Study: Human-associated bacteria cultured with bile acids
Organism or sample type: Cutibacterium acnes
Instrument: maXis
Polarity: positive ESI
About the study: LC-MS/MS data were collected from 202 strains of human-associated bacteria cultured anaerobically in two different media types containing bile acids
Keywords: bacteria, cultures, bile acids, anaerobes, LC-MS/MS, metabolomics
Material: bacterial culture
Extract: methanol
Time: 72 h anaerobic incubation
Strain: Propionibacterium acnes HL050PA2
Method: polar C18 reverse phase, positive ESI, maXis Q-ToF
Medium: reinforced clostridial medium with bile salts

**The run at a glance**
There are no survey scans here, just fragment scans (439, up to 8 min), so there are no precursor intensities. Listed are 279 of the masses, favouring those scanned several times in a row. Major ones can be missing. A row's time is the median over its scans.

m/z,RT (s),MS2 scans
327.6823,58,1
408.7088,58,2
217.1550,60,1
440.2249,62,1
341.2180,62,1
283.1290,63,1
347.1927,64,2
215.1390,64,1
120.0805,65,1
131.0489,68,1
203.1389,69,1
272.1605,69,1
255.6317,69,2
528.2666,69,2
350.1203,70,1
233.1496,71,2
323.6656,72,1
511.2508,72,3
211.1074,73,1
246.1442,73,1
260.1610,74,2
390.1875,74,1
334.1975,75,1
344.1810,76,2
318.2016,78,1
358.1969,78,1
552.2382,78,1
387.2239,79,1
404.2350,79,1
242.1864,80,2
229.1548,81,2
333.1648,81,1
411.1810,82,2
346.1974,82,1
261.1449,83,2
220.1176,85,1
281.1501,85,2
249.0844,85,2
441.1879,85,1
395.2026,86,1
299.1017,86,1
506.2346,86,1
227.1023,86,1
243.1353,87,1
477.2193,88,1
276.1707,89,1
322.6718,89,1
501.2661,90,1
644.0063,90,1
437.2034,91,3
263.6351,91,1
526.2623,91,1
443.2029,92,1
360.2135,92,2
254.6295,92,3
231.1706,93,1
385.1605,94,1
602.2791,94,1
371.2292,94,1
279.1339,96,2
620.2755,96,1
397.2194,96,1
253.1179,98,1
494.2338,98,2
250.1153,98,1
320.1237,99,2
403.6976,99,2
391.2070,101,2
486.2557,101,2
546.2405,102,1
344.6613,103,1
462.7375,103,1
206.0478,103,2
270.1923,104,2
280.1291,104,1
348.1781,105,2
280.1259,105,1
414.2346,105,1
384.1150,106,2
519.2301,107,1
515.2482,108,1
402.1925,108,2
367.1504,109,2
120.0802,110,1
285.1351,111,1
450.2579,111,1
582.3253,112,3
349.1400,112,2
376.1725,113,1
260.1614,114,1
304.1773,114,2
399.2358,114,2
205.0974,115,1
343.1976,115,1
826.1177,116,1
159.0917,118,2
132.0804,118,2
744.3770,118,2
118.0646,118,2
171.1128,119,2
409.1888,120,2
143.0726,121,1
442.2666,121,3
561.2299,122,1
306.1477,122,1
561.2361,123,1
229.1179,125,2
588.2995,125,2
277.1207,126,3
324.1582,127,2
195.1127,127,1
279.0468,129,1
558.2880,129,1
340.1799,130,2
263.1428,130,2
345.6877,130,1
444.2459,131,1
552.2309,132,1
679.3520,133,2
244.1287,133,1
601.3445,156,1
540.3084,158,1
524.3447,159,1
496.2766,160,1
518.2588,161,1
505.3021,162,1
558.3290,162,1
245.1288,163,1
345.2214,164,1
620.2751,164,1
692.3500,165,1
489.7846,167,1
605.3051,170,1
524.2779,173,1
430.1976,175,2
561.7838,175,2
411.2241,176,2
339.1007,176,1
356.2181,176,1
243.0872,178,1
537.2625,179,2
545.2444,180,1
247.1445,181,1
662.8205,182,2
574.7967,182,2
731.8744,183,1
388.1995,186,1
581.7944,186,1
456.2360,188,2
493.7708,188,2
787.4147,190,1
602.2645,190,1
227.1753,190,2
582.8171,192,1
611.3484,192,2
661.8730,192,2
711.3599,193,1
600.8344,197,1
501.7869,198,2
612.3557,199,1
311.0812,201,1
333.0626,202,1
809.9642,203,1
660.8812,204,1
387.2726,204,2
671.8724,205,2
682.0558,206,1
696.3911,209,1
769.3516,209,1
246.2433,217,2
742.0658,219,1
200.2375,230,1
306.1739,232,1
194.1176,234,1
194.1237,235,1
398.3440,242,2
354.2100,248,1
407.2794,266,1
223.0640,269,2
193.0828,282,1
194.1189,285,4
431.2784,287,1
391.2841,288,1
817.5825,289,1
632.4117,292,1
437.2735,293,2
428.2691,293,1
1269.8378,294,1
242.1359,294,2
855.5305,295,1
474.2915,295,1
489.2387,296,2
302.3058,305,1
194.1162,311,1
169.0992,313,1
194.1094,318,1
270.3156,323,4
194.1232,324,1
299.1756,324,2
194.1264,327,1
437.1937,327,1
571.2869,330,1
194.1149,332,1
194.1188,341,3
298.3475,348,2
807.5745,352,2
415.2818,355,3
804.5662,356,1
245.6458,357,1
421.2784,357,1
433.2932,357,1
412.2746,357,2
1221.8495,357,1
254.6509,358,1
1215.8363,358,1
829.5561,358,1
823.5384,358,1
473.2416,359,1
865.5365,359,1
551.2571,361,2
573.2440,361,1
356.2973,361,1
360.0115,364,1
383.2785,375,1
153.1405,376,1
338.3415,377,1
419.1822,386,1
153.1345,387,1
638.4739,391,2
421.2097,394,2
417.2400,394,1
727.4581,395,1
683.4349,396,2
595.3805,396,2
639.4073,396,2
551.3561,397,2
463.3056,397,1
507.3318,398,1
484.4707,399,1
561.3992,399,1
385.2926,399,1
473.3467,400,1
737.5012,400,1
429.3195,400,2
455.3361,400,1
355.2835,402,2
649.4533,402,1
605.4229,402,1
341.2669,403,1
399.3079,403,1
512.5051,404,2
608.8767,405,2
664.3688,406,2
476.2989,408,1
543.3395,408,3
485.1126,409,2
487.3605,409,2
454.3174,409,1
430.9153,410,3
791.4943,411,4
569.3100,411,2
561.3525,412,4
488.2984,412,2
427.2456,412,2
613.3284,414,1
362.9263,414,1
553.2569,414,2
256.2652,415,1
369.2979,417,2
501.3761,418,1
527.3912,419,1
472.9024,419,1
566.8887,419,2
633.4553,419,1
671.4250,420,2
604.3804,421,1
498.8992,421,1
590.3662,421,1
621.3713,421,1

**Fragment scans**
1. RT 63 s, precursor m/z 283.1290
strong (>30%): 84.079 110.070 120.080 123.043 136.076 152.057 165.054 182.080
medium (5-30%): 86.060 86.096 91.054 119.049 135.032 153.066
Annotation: [M+H]+ of C13H18N2O5; a weak lead is Thr-Tyr, CC(O)C(N)C(=O)NC(Cc1ccc(O)cc1)C(=O)O or something close to it. (p = 0.51). Likely class: Carboxylic acids and derivatives.
Annotated peaks: 182.080 C9H12NO3+ | 153.066 C7H9N2O2+ | 136.076 C8H10NO+ | 135.032 C7H5NO2+• | 120.080 C8H10N+ | 119.049 C8H7O+ | 91.054 C7H7+ | 86.096 C5H12N+ | 86.060 C4H8NO+
Structure candidates for C13H18N2O5 [M+H]+, most likely first: Thr-Tyr, CC(O)C(N)C(=O)NC(Cc1ccc(O)cc1)C(=O)O 0.40 | not listed 0.60

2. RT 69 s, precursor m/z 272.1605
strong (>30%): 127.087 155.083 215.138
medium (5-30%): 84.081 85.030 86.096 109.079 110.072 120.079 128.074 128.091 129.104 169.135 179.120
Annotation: [M+H]+ of C12H21N3O4; a weak lead is Gly-Pro-Val, CC(C)C(NC(=O)C1CCCN1C(=O)CN)C(=O)O or something close to it. (p = 0.64).
Annotated peaks: 215.138 C10H19N2O3+ (C2H3NO lost) | 169.135 C9H17N2O+ | 127.087 C6H11N2O+ | 110.072 C5H8N3+ | 86.096 C5H12N+ | 84.081 C5H10N+

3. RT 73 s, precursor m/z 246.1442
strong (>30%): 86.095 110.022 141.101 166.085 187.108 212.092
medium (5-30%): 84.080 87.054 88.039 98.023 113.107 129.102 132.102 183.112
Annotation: [M+H]+ of C10H19N3O4; a weak lead is Asn-Leu, CC(C)CC(NC(=O)C(N)CC(N)=O)C(=O)O or something close to it. (p = 0.52). Likely class: Carboxylic acids and derivatives.
Annotated peaks: 187.108 C8H15N2O3+ (C2H5NO lost) | 183.112 C9H15N2O2+ (CH5NO2 lost) | 166.085 C9H12NO2+ | 141.101 C7H13N2O+ | 132.102 C6H14NO2+ | 129.102 C6H13N2O+ | 113.107 C6H13N2+ | 98.023 C4H4NO2+ | 88.039 C3H6NO2+ | 84.080 C5H10N+
Structure candidates for C10H19N3O4 [M+H]+, most likely first: Asn-Leu, CC(C)CC(NC(=O)C(N)CC(N)=O)C(=O)O 0.40 | Asparaginyl-Isoleucine, CCC(C)C(NC(=O)C(N)CC(N)=O)C(=O)O 0.05 | not listed 0.55

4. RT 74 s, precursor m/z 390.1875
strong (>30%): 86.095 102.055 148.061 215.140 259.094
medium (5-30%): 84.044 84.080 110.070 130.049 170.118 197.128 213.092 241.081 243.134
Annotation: [M+H]+ of C16H27N3O8; a weak lead is Leu-Glu-Glu, CC(C)CC(N)C(=O)NC(CCC(=O)O)C(=O)NC(CCC(=O)O)C(=O)O or something close to it. (p = 0.52). Likely class: Polypeptides.
Annotated peaks: 259.094 C13H13N3O3+• | 243.134 C11H19N2O4+ | 241.081 C10H13N2O5+ | 215.140 C10H19N2O3+ | 213.092 C14H13O2+ | 197.128 C10H17N2O2+ | 170.118 C9H16NO2+ | 148.061 C5H10NO4+ | 130.049 C5H8NO3+ | 102.055 C4H8NO2+ | 86.095 C5H12N+ | 84.080 C5H10N+ | 84.044 C4H6NO+
Structure candidates for C16H27N3O8 [M+H]+, most likely first: Leu-Glu-Glu, CC(C)CC(N)C(=O)NC(CCC(=O)O)C(=O)NC(CCC(=O)O)C(=O)O 0.40 | Ile-Glu-Glu, CCC(C)C(N)C(=O)NC(CCC(=O)O)C(=O)NC(CCC(=O)O)C(=O)O 0.06 | not listed 0.54

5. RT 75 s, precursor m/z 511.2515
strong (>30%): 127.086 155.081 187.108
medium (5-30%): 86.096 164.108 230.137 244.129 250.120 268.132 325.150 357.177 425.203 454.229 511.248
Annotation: [M+H]+ of C22H34N6O8; a weak lead is CC(NC(=O)C1CCCN1C(=O)CNC(=O)C1CC(O)CN1C(=O)C1CCCN1C(=O)CN)C(=O)O or something close to it. (p = 0.69). Likely class: Polypeptides.
Annotated peaks: 511.248 precursor | 454.229 C20H32N5O7+ (C2H3NO lost) | 425.203 C19H29N4O7+ (C3H6N2O lost) | 357.177 C15H25N4O6+ | 325.150 C14H21N4O5+ | 244.129 C10H18N3O4+ | 187.108 C8H15N2O3+ | 164.108 C10H14NO+ | 155.081 C7H11N2O2+ | 127.086 C6H11N2O+ | 86.096 C5H12N+

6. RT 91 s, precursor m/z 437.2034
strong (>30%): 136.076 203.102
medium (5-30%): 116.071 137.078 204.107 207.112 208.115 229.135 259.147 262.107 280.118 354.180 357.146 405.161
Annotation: Likely formula C20H28N4O7 ([M+H]+, ion C20H29N4O7+). (p = 0.96). Likely class: Polypeptides.
Annotated peaks: 357.146 C19H21N2O5+ | 280.118 C14H18NO5+ | 262.107 C14H16NO4+ | 207.112 C11H15N2O2+ | 203.102 C8H15N2O4+ | 136.076 C8H10NO+ | 116.071 C5H10NO2+

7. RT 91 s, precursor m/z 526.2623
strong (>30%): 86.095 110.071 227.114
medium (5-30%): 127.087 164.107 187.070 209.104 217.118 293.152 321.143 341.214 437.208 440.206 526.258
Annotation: [M+H]+ of C22H35N7O8; a weak lead is CC(C)CC(NC(=O)CNC(=O)C(N)CCC(=O)O)C(=O)NC(Cc1cnc[nH]1)C(=O)NC(C)C(=O)O or something close to it. (p = 0.50). Likely class: Polypeptides.
Annotated peaks: 526.258 precursor | 440.206 C21H26N7O4+ | 341.214 C11H29N6O6+ | 321.143 C16H21N2O5+ | 227.114 C9H15N4O3+ | 217.118 C9H17N2O4+ | 209.104 C9H13N4O2+ | 164.107 C10H14NO+ | 127.087 C6H11N2O+ | 110.071 C5H8N3+
Structure candidates for C22H35N7O8 [M+H]+, most likely first: CC(C)CC(NC(=O)CNC(=O)C(N)CCC(=O)O)C(=O)NC(Cc1cnc[nH]1)C(=O)NC(C)C(=O)O 0.13 | not listed 0.87

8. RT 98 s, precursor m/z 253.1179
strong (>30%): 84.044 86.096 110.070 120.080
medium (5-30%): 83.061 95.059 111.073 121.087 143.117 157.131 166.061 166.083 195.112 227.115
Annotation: [M+H]+ of C12H16N2O4; a weak lead is Ser-phe, NC(CO)C(=O)NC(Cc1ccccc1)C(=O)O or something close to it. (p = 0.70). Likely class: Carboxylic acids and derivatives.
Annotated peaks: 195.112 C10H15N2O2+ (C2H2O2 lost) | 121.087 C5H13O3+ | 120.080 C8H10N+ | 86.096 C5H12N+ | 84.044 C4H6NO+ | 83.061 C4H7N2+
Structure candidates for C12H16N2O4 [M+H]+, most likely first: Ser-phe, NC(CO)C(=O)NC(Cc1ccccc1)C(=O)O 0.27 | H-Phe-Ser-OH, NC(Cc1ccccc1)C(=O)NC(CO)C(=O)O 0.05 | not listed 0.68

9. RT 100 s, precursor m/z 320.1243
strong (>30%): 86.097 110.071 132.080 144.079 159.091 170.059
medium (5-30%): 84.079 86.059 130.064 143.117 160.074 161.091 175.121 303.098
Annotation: Likely Tryptophyl-Aspartate, NC(Cc1c[nH]c2ccccc12)C(=O)NC(CC(=O)O)C(=O)O or a close isomer (C15H17N3O5, [M+H]+). (p = 0.71). Likely class: Carboxylic acids and derivatives.
Annotated peaks: 303.098 C15H15N2O5+ (NH3 lost) | 159.091 C10H11N2+ | 132.080 C9H10N+ | 110.071 C5H8N3+ | 86.097 C5H12N+ | 86.059 C4H8NO+

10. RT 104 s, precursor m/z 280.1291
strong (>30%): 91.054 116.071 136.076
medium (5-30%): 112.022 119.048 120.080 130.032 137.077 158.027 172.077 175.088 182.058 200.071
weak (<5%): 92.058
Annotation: [M+H]+ of C13H17N3O4; a weak lead is asparaginyl-phenylalanine, NC(=O)CC(N)C(=O)NC(Cc1ccccc1)C(=O)O or something close to it. (p = 0.52). Likely class: Carboxylic acids and derivatives.
Annotated peaks: 200.071 C12H10NO2+ | 175.088 C10H11N2O+ | 172.077 C11H10NO+ | 136.076 C8H10NO+ | 120.080 C8H10N+ | 119.048 C6H5N3+• | 116.071 C5H10NO2+ | 91.054 C7H7+

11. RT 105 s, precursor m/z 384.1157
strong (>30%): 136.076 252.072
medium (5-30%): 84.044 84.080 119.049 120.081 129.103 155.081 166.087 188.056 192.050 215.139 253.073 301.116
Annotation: [M+H]+ of C14H17N5O8, probably S-N6-succinyladenosine, O=C(O)CC(Nc1ncnc2c1ncn2C1OC(CO)C(O)C1O)C(=O)O. (p = 0.78). Likely class: Purine nucleosides.
Annotated peaks: 192.050 C6H10NO6+ | 166.087 C9H12NO2+ | 155.081 C7H11N2O2+ | 136.076 C8H10NO+ | 120.081 C8H10N+ | 119.049 C8H7O+ | 84.080 C5H10N+ | 84.044 C4H6NO+
Structure candidates for C14H17N5O8 [M+H]+, most likely first: S-N6-succinyladenosine, O=C(O)CC(Nc1ncnc2c1ncn2C1OC(CO)C(O)C1O)C(=O)O 0.78 | not listed 0.22

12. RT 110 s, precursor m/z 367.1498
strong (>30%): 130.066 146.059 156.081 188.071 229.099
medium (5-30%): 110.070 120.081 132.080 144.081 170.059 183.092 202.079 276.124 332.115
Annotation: Level 3: C17H22N2O7 | [M+H]+ | 1-beta-D-Glucopyranosyl-L-tryptophan or isomer | C1(n2cc(CC(N)C(=O)O)c3ccccc32)OC(CO)C(O)C(O)C1O. (Nucleoside and nucleotide analogues).
Annotated peaks: 276.124 C15H18NO4+ (C2H5NO3 lost) | 202.079 C16H10+• | 188.071 C11H10NO2+ | 183.092 C12H11N2+ | 170.059 C11H8NO+ | 156.081 C11H10N+ | 146.059 C9H8NO+ | 144.081 C10H10N+ | 132.080 C9H10N+ | 130.066 C9H8N+

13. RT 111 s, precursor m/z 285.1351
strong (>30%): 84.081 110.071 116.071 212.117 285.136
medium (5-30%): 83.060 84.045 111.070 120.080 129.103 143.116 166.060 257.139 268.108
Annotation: [M+H]+ of C15H16N4O2; a weak lead is CYCLO(-HIS-PHE), O=C1NC(Cc2cnc[nH]2)C(=O)NC1Cc1ccccc1 or something close to it. (p = 0.57).
Annotated peaks: 285.136 precursor | 268.108 C15H14N3O2+ (NH3 lost) | 257.139 C14H17N4O+ (CO lost) | 212.117 C13H14N3+ (C2H3NO2 lost) | 120.080 C8H10N+ | 116.071 C5H10NO2+ | 110.071 C5H8N3+ | 84.081 C5H10N+ | 84.045 C4H6NO+ | 83.060 C4H7N2+

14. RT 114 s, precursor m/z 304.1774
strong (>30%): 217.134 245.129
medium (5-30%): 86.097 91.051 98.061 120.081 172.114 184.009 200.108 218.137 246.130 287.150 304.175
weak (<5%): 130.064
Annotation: Likely N=C(N)NCCCC1NC(=O)C(Cc2ccccc2)NC1=O or a close isomer (C15H21N5O2, [M+H]+). (p = 0.73). Likely class: Carboxylic acids and derivatives.
Annotated peaks: 304.175 precursor | 287.150 C15H19N4O2+ (NH3 lost) | 245.129 C14H17N2O2+ (CH5N3 lost) | 217.134 C13H17N2O+ (C2H5N3O lost) | 200.108 C13H14NO+ | 130.064 C9H8N+ | 120.081 C8H10N+ | 98.061 C5H8NO+ | 86.097 C5H12N+

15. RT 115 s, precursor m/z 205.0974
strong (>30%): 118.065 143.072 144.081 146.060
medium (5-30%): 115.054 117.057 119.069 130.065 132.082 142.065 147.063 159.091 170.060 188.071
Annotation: C11H12N2O2, seen as [M+H]+. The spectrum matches Tryptophan, NC(Cc1c[nH]c2ccccc12)C(=O)O (MSI level 2).
Annotated peaks: 188.071 C11H10NO2+ (NH3 lost) | 170.060 C11H8NO+ (H2O + NH3 lost) | 159.091 C10H11N2+ tryptophan immonium | 146.060 C9H8NO+ (C2H5NO lost) | 144.081 C10H10N+ (CH3NO2 lost) | 143.072 C10H9N+• | 142.065 C10H8N+ (CH5NO2 lost) | 132.082 C9H10N+ (*Cc1c[nH]c2ccccc12) | 130.065 C9H8N+ indolylmethyl (quinolinium) | 118.065 C8H8N+ (*c1c[nH]c2ccccc12) | 117.057 C8H7N+• | 115.054 C9H7+ (C2H6N2O2 lost)

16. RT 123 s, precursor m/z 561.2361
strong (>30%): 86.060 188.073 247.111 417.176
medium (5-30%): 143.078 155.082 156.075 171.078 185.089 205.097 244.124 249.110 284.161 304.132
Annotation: [M+NH4]+ of C23H34N3O10P; a weak lead is phosphoramidon, CC(C)CC(NP(=O)(O)OC1OC(C)C(O)C(O)C1O)C(=O)NC(Cc1c[nH]c2ccccc12)C(=O)O or something close to it. A better scan would help confirm this. (p = 0.69).
Annotated peaks: 249.110 C8H18N4O3P+ | 205.097 C11H13N2O2+ | 171.078 C5H16O4P+ | 155.082 C7H11N2O2+ | 86.060 C4H8NO+
Structure candidates for C23H34N3O10P [M+NH4]+, most likely first: phosphoramidon, CC(C)CC(NP(=O)(O)OC1OC(C)C(O)C(O)C1O)C(=O)NC(Cc1c[nH]c2ccccc12)C(=O)O 0.35 | not listed 0.65

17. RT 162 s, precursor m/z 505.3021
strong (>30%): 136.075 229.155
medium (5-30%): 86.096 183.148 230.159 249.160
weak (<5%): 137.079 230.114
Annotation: [M+H]+ of C26H40N4O6; a weak lead is CCC(C)C(NC(=O)C1CCCN1C(=O)C(NC(=O)C(N)Cc1ccc(O)cc1)C(C)CC)C(=O)O or something close to it. (p = 0.53).
Annotated peaks: 249.160 C14H21N2O2+ | 229.155 C11H21N2O3+ | 136.075 C8H10NO+ | 86.096 C5H12N+
Structure candidates for C26H40N4O6 [M+H]+, most likely first: CCC(C)C(NC(=O)C1CCCN1C(=O)C(NC(=O)C(N)Cc1ccc(O)cc1)C(C)CC)C(=O)O 0.38 | CCC(C)C(NC(=O)C1CCCN1C(=O)C(CC(C)C)NC(=O)C(N)Cc1ccc(O)cc1)C(=O)O (in silico) 0.03 | CCC(C)C(NC(=O)C(N)Cc1ccc(O)cc1)C(=O)N1CCCC1C(=O)NC(CC(C)C)C(=O)O (in silico) 0.03 | not listed 0.56

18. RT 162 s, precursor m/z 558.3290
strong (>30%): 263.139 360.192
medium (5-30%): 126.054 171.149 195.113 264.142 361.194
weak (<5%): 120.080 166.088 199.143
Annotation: Likely CC(C)C(N)C(=O)NC(C(=O)N1CCCC1C(=O)N1CCCC1C(=O)NC(Cc1ccccc1)C(=O)O)C(C)C or a close isomer (C29H43N5O6, [M+H]+). (p = 0.78). Likely class: Polypeptides.
Annotated peaks: 360.192 C19H26N3O4+ | 263.139 C14H19N2O3+ | 195.113 C10H15N2O2+ | 171.149 C9H19N2O+ | 126.054 C6H8NO2+

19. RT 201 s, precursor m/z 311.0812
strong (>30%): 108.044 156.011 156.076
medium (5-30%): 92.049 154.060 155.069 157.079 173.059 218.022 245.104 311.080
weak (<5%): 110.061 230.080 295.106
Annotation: Sulfadimethoxine, C12H14N4O4S, [M+H]+, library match (level 2). SMILES c1cc(S(=O)(=O)Nc2cc(OC)nc(OC)n2)ccc1N Could also be Sulfadoxine (COc1ncnc(NS(=O)(=O)c2ccc(N)cc2)c1OC). Belongs to Benzene and substituted derivatives.
Annotated peaks: 311.080 precursor | 245.104 C12H13N4O2+ (H2O2S lost) | 218.022 C6H8N3O4S+ (C6H7N lost) | 156.076 C6H10N3O2+ | 156.011 C6H6NO2S+ | 110.061 C6H8NO+ | 108.044 C6H6NO+ | 92.049 C6H6N+

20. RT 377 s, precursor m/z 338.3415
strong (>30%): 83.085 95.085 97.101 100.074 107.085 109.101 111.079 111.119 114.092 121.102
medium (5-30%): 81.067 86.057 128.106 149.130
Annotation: A weak lead: FA 22:1 amide, C22H43NO, [M+H]+. (p = 0.51).
Annotated peaks: 121.102 C9H13+ | 114.092 C6H12NO+ | 111.079 C7H11O+ | 109.101 C8H13+ | 107.085 C8H11+ | 97.101 C7H13+ | 95.085 C7H11+ | 83.085 C6H11+

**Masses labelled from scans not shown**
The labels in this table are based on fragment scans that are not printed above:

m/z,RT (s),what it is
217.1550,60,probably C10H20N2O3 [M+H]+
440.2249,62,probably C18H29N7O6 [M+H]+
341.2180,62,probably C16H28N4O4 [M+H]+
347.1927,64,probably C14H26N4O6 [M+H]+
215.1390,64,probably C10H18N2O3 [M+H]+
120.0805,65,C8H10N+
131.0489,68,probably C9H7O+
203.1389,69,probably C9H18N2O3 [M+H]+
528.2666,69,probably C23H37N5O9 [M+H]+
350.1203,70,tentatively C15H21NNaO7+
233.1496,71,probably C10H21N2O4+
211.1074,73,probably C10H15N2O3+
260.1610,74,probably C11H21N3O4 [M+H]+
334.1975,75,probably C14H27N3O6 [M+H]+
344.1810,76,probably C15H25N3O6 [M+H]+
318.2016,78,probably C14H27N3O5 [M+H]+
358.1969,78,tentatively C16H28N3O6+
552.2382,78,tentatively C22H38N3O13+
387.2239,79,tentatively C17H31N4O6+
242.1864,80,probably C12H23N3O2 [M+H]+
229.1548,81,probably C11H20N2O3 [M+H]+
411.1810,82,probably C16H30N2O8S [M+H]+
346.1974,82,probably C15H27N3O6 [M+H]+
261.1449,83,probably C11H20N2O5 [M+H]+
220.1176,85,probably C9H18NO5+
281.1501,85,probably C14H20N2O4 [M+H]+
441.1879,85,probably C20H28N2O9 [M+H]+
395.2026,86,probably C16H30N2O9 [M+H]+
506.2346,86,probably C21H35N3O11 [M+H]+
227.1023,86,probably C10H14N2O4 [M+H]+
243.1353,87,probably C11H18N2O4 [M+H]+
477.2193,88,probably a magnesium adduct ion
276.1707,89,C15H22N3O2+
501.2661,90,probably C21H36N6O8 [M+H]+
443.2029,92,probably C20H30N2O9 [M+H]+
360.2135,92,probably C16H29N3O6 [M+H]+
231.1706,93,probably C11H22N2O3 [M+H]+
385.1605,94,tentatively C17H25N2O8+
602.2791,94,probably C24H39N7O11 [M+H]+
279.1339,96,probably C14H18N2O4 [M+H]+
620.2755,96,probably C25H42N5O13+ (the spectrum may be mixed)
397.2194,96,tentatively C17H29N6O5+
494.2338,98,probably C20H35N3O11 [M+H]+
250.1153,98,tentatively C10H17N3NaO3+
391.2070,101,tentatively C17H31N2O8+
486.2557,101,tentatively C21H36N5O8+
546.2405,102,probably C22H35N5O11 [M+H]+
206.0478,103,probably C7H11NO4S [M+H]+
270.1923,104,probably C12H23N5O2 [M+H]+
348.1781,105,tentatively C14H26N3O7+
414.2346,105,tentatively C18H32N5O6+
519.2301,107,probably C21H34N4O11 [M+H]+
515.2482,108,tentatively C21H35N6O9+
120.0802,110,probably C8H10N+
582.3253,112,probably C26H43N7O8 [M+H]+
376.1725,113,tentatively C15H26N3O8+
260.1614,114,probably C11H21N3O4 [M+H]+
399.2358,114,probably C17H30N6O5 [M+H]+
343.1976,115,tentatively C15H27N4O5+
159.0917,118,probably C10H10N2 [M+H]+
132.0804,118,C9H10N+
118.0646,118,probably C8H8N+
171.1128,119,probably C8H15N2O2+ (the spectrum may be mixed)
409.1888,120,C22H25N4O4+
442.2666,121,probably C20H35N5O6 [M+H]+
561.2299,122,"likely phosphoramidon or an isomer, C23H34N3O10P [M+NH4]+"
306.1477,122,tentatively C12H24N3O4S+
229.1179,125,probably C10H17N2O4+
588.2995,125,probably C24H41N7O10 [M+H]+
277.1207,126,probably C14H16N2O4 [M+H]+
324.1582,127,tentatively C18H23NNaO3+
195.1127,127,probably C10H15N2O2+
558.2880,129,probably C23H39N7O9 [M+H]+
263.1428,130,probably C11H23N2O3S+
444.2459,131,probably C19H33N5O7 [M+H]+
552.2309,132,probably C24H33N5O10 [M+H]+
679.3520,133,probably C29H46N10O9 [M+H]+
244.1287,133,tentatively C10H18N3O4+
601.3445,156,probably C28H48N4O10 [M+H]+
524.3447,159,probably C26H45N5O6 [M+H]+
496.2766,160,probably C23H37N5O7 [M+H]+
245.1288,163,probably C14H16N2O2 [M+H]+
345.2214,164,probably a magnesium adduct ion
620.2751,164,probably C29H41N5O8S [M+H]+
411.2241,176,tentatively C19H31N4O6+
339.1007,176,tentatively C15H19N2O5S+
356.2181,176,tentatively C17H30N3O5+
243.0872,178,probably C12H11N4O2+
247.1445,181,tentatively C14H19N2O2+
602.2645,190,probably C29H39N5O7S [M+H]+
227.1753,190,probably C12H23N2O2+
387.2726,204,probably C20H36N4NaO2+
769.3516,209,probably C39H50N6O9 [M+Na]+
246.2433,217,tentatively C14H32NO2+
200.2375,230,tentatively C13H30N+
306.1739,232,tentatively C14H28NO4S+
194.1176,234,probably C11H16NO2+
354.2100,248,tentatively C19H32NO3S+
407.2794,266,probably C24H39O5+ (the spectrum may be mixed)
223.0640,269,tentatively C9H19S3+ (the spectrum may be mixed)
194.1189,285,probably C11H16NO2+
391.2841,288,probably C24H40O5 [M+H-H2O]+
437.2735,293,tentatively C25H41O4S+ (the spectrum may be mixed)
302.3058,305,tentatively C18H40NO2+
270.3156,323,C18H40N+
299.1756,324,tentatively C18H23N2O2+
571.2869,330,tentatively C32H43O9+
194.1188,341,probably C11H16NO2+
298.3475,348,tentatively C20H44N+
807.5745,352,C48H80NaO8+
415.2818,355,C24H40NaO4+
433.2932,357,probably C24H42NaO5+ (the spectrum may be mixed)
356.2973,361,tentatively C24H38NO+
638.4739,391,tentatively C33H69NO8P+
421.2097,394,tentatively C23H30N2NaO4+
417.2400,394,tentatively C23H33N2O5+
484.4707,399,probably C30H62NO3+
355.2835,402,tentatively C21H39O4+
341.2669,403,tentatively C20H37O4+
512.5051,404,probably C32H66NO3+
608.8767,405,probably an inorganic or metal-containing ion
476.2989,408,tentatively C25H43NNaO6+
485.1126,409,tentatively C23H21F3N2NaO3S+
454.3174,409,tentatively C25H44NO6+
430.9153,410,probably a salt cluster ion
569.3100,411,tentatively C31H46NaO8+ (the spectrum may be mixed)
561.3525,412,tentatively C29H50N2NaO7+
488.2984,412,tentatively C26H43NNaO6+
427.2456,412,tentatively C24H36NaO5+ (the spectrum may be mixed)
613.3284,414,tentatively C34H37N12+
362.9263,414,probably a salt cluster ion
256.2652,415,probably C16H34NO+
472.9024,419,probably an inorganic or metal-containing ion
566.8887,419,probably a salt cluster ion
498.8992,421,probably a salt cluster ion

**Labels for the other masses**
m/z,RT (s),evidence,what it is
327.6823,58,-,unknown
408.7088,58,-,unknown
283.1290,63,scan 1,"tentatively Thr-Tyr or an isomer, C13H18N2O5 [M+H]+"
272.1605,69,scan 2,"tentatively Gly-Pro-Val or an isomer, C12H21N3O4 [M+H]+"
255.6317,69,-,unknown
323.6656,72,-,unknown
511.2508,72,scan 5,"tentatively CC(NC(=O)C1CCCN1C(=O)CNC(=O)C1CC(O)CN1C(=O)C1CCCN1C(=O)CN)C(=O)O or an isomer, C22H34N6O8 [M+H]+"
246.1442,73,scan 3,"tentatively Asn-Leu or an isomer, C10H19N3O4 [M+H]+"
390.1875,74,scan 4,"tentatively Leu-Glu-Glu or an isomer, C16H27N3O8 [M+H]+"
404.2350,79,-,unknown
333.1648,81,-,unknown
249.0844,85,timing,probably [M+Na]+ of the molecule that gives 227.1023 (C10H14N2O4)
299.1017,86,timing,probably [M+K]+ of the molecule that gives 261.1449 (C11H20N2O5)
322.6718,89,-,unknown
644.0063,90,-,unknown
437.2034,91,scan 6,probably C20H28N4O7 [M+H]+
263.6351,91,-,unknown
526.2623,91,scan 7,"tentatively CC(C)CC(NC(=O)CNC(=O)C(N)CCC(=O)O)C(=O)NC(Cc1cnc[nH]1)C(=O)NC(C)C(=O)O or an isomer, C22H35N7O8 [M+H]+"
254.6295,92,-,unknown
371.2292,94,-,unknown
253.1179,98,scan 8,"tentatively Ser-phe or an isomer, C12H16N2O4 [M+H]+"
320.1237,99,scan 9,"likely Tryptophyl-Aspartate or an isomer, C15H17N3O5 [M+H]+"
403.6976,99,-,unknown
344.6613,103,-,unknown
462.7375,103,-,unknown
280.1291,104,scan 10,"tentatively asparaginyl-phenylalanine or an isomer, C13H17N3O4 [M+H]+"
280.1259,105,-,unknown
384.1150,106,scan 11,"likely S-N6-succinyladenosine, C14H17N5O8 [M+H]+"
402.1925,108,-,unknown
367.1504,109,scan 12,"tentatively 1-beta-D-Glucopyranosyl-L-tryptophan or an isomer, C17H22N2O7 [M+H]+"
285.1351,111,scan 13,"tentatively CYCLO(-HIS-PHE) or an isomer, C15H16N4O2 [M+H]+"
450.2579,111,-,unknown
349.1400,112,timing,probably [M+H-H2O]+ of the molecule that gives 367.1504 (tentatively 1-beta-D-Glucopyranosyl-L-tryptophan or an isomer)
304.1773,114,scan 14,"likely N=C(N)NCCCC1NC(=O)C(Cc2ccccc2)NC1=O or an isomer, C15H21N5O2 [M+H]+"
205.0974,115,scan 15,"putatively Tryptophan, C11H12N2O2 [M+H]+"
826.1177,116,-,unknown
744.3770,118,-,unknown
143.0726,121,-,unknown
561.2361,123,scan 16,"tentatively phosphoramidon or an isomer, C23H34N3O10P [M+NH4]+"
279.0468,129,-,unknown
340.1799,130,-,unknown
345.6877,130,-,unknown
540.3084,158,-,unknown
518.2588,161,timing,probably [M+Na]+ of the molecule that gives 496.2766 (C23H37N5O7)
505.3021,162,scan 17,"tentatively CCC(C)C(NC(=O)C1CCCN1C(=O)C(NC(=O)C(N)Cc1ccc(O)cc1)C(C)CC)C(=O)O or an isomer, C26H40N4O6 [M+H]+"
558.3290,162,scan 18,"likely CC(C)C(N)C(=O)NC(C(=O)N1CCCC1C(=O)N1CCCC1C(=O)NC(Cc1ccccc1)C(=O)O)C(C)C or an isomer, C29H43N5O6 [M+H]+"
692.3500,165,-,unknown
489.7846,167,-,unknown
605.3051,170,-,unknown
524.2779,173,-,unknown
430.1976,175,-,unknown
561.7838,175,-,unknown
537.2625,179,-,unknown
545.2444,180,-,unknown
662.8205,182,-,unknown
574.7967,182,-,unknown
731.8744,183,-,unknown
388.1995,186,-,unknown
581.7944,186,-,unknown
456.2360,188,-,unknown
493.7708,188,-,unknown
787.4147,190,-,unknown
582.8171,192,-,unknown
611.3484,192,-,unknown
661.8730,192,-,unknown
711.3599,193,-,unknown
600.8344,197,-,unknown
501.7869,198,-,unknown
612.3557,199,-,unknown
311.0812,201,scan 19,"putatively Sulfadimethoxine or an isomer, C12H14N4O4S [M+H]+, often an added standard"
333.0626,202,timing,"probably [M+Na]+ of the molecule that gives 311.0812 (putatively Sulfadimethoxine or an isomer), often an added standard"
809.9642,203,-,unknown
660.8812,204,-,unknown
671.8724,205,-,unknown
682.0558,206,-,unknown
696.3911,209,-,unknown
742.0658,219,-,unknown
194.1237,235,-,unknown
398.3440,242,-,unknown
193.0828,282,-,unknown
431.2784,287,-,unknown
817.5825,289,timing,probably [2M+H]+ of the molecule that gives 391.2841 (C24H40O5)
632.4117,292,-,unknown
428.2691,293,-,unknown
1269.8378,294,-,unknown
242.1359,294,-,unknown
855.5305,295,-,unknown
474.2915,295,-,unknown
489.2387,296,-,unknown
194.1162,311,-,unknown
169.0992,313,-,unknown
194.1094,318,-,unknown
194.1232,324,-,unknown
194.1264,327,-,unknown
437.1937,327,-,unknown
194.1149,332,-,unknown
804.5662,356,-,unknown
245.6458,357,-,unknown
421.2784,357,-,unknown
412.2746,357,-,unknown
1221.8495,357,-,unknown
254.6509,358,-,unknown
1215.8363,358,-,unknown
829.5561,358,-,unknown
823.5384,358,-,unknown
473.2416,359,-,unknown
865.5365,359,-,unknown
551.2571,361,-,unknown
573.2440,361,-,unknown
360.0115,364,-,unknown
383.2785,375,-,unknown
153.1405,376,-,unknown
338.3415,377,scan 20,"tentatively FA 22:1 amide, C22H43NO [M+H]+, usually a lab contaminant"
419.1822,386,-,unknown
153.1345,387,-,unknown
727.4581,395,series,"likely a PEG-type polymer or detergent, one of a series with steps of C2H4O"
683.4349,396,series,"likely a PEG-type polymer or detergent, one of a series with steps of C2H4O"
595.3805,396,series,"likely a PEG-type polymer or detergent, one of a series with steps of C2H4O"
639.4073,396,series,"likely a PEG-type polymer or detergent, one of a series with steps of C2H4O"
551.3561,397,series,"likely a PEG-type polymer or detergent, one of a series with steps of C2H4O"
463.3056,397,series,"likely a PEG-type polymer or detergent, one of a series with steps of C2H4O"
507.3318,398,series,"likely a PEG-type polymer or detergent, one of a series with steps of C2H4O"
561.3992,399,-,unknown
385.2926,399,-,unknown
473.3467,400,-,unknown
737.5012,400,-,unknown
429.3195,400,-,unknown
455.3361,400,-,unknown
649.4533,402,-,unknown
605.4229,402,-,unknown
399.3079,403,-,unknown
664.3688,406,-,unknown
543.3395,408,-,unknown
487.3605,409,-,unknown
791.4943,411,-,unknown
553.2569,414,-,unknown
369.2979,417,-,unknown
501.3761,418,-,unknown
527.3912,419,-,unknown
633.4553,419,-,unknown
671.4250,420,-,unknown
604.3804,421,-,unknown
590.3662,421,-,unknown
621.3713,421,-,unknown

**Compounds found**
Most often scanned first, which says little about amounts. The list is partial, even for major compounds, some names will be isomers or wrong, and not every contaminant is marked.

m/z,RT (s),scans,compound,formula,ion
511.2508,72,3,tentatively CC(NC(=O)C1CCCN1C(=O)CNC(=O)C1CC(O)CN1C(=O)C1CCCN1C(=O)CN)C(=O)O or an isomer,C22H34N6O8,[M+H]+
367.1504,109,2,tentatively 1-beta-D-Glucopyranosyl-L-tryptophan or an isomer,C17H22N2O7,[M+H]+
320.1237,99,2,likely Tryptophyl-Aspartate or an isomer,C15H17N3O5,[M+H]+
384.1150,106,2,likely S-N6-succinyladenosine,C14H17N5O8,[M+H]+
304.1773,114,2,likely N=C(N)NCCCC1NC(=O)C(Cc2ccccc2)NC1=O or an isomer,C15H21N5O2,[M+H]+
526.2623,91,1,tentatively CC(C)CC(NC(=O)CNC(=O)C(N)CCC(=O)O)C(=O)NC(Cc1cnc[nH]1)C(=O)NC(C)C(=O)O or an isomer,C22H35N7O8,[M+H]+
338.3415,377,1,"tentatively FA 22:1 amide, usually a lab contaminant",C22H43NO,[M+H]+
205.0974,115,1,putatively Tryptophan,C11H12N2O2,[M+H]+
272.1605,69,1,tentatively Gly-Pro-Val or an isomer,C12H21N3O4,[M+H]+
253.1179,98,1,tentatively Ser-phe or an isomer,C12H16N2O4,[M+H]+
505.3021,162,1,tentatively CCC(C)C(NC(=O)C1CCCN1C(=O)C(NC(=O)C(N)Cc1ccc(O)cc1)C(C)CC)C(=O)O or an isomer,C26H40N4O6,[M+H]+
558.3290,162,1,likely CC(C)C(N)C(=O)NC(C(=O)N1CCCC1C(=O)N1CCCC1C(=O)NC(Cc1ccccc1)C(=O)O)C(C)C or an isomer,C29H43N5O6,[M+H]+
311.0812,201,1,"putatively Sulfadimethoxine or an isomer, often an added standard",C12H14N4O4S,[M+H]+
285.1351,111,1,tentatively CYCLO(-HIS-PHE) or an isomer,C15H16N4O2,[M+H]+
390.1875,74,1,tentatively Leu-Glu-Glu or an isomer,C16H27N3O8,[M+H]+
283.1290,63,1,tentatively Thr-Tyr or an isomer,C13H18N2O5,[M+H]+
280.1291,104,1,tentatively asparaginyl-phenylalanine or an isomer,C13H17N3O4,[M+H]+
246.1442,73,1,tentatively Asn-Leu or an isomer,C10H19N3O4,[M+H]+
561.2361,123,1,tentatively phosphoramidon or an isomer,C23H34N3O10P,[M+NH4]+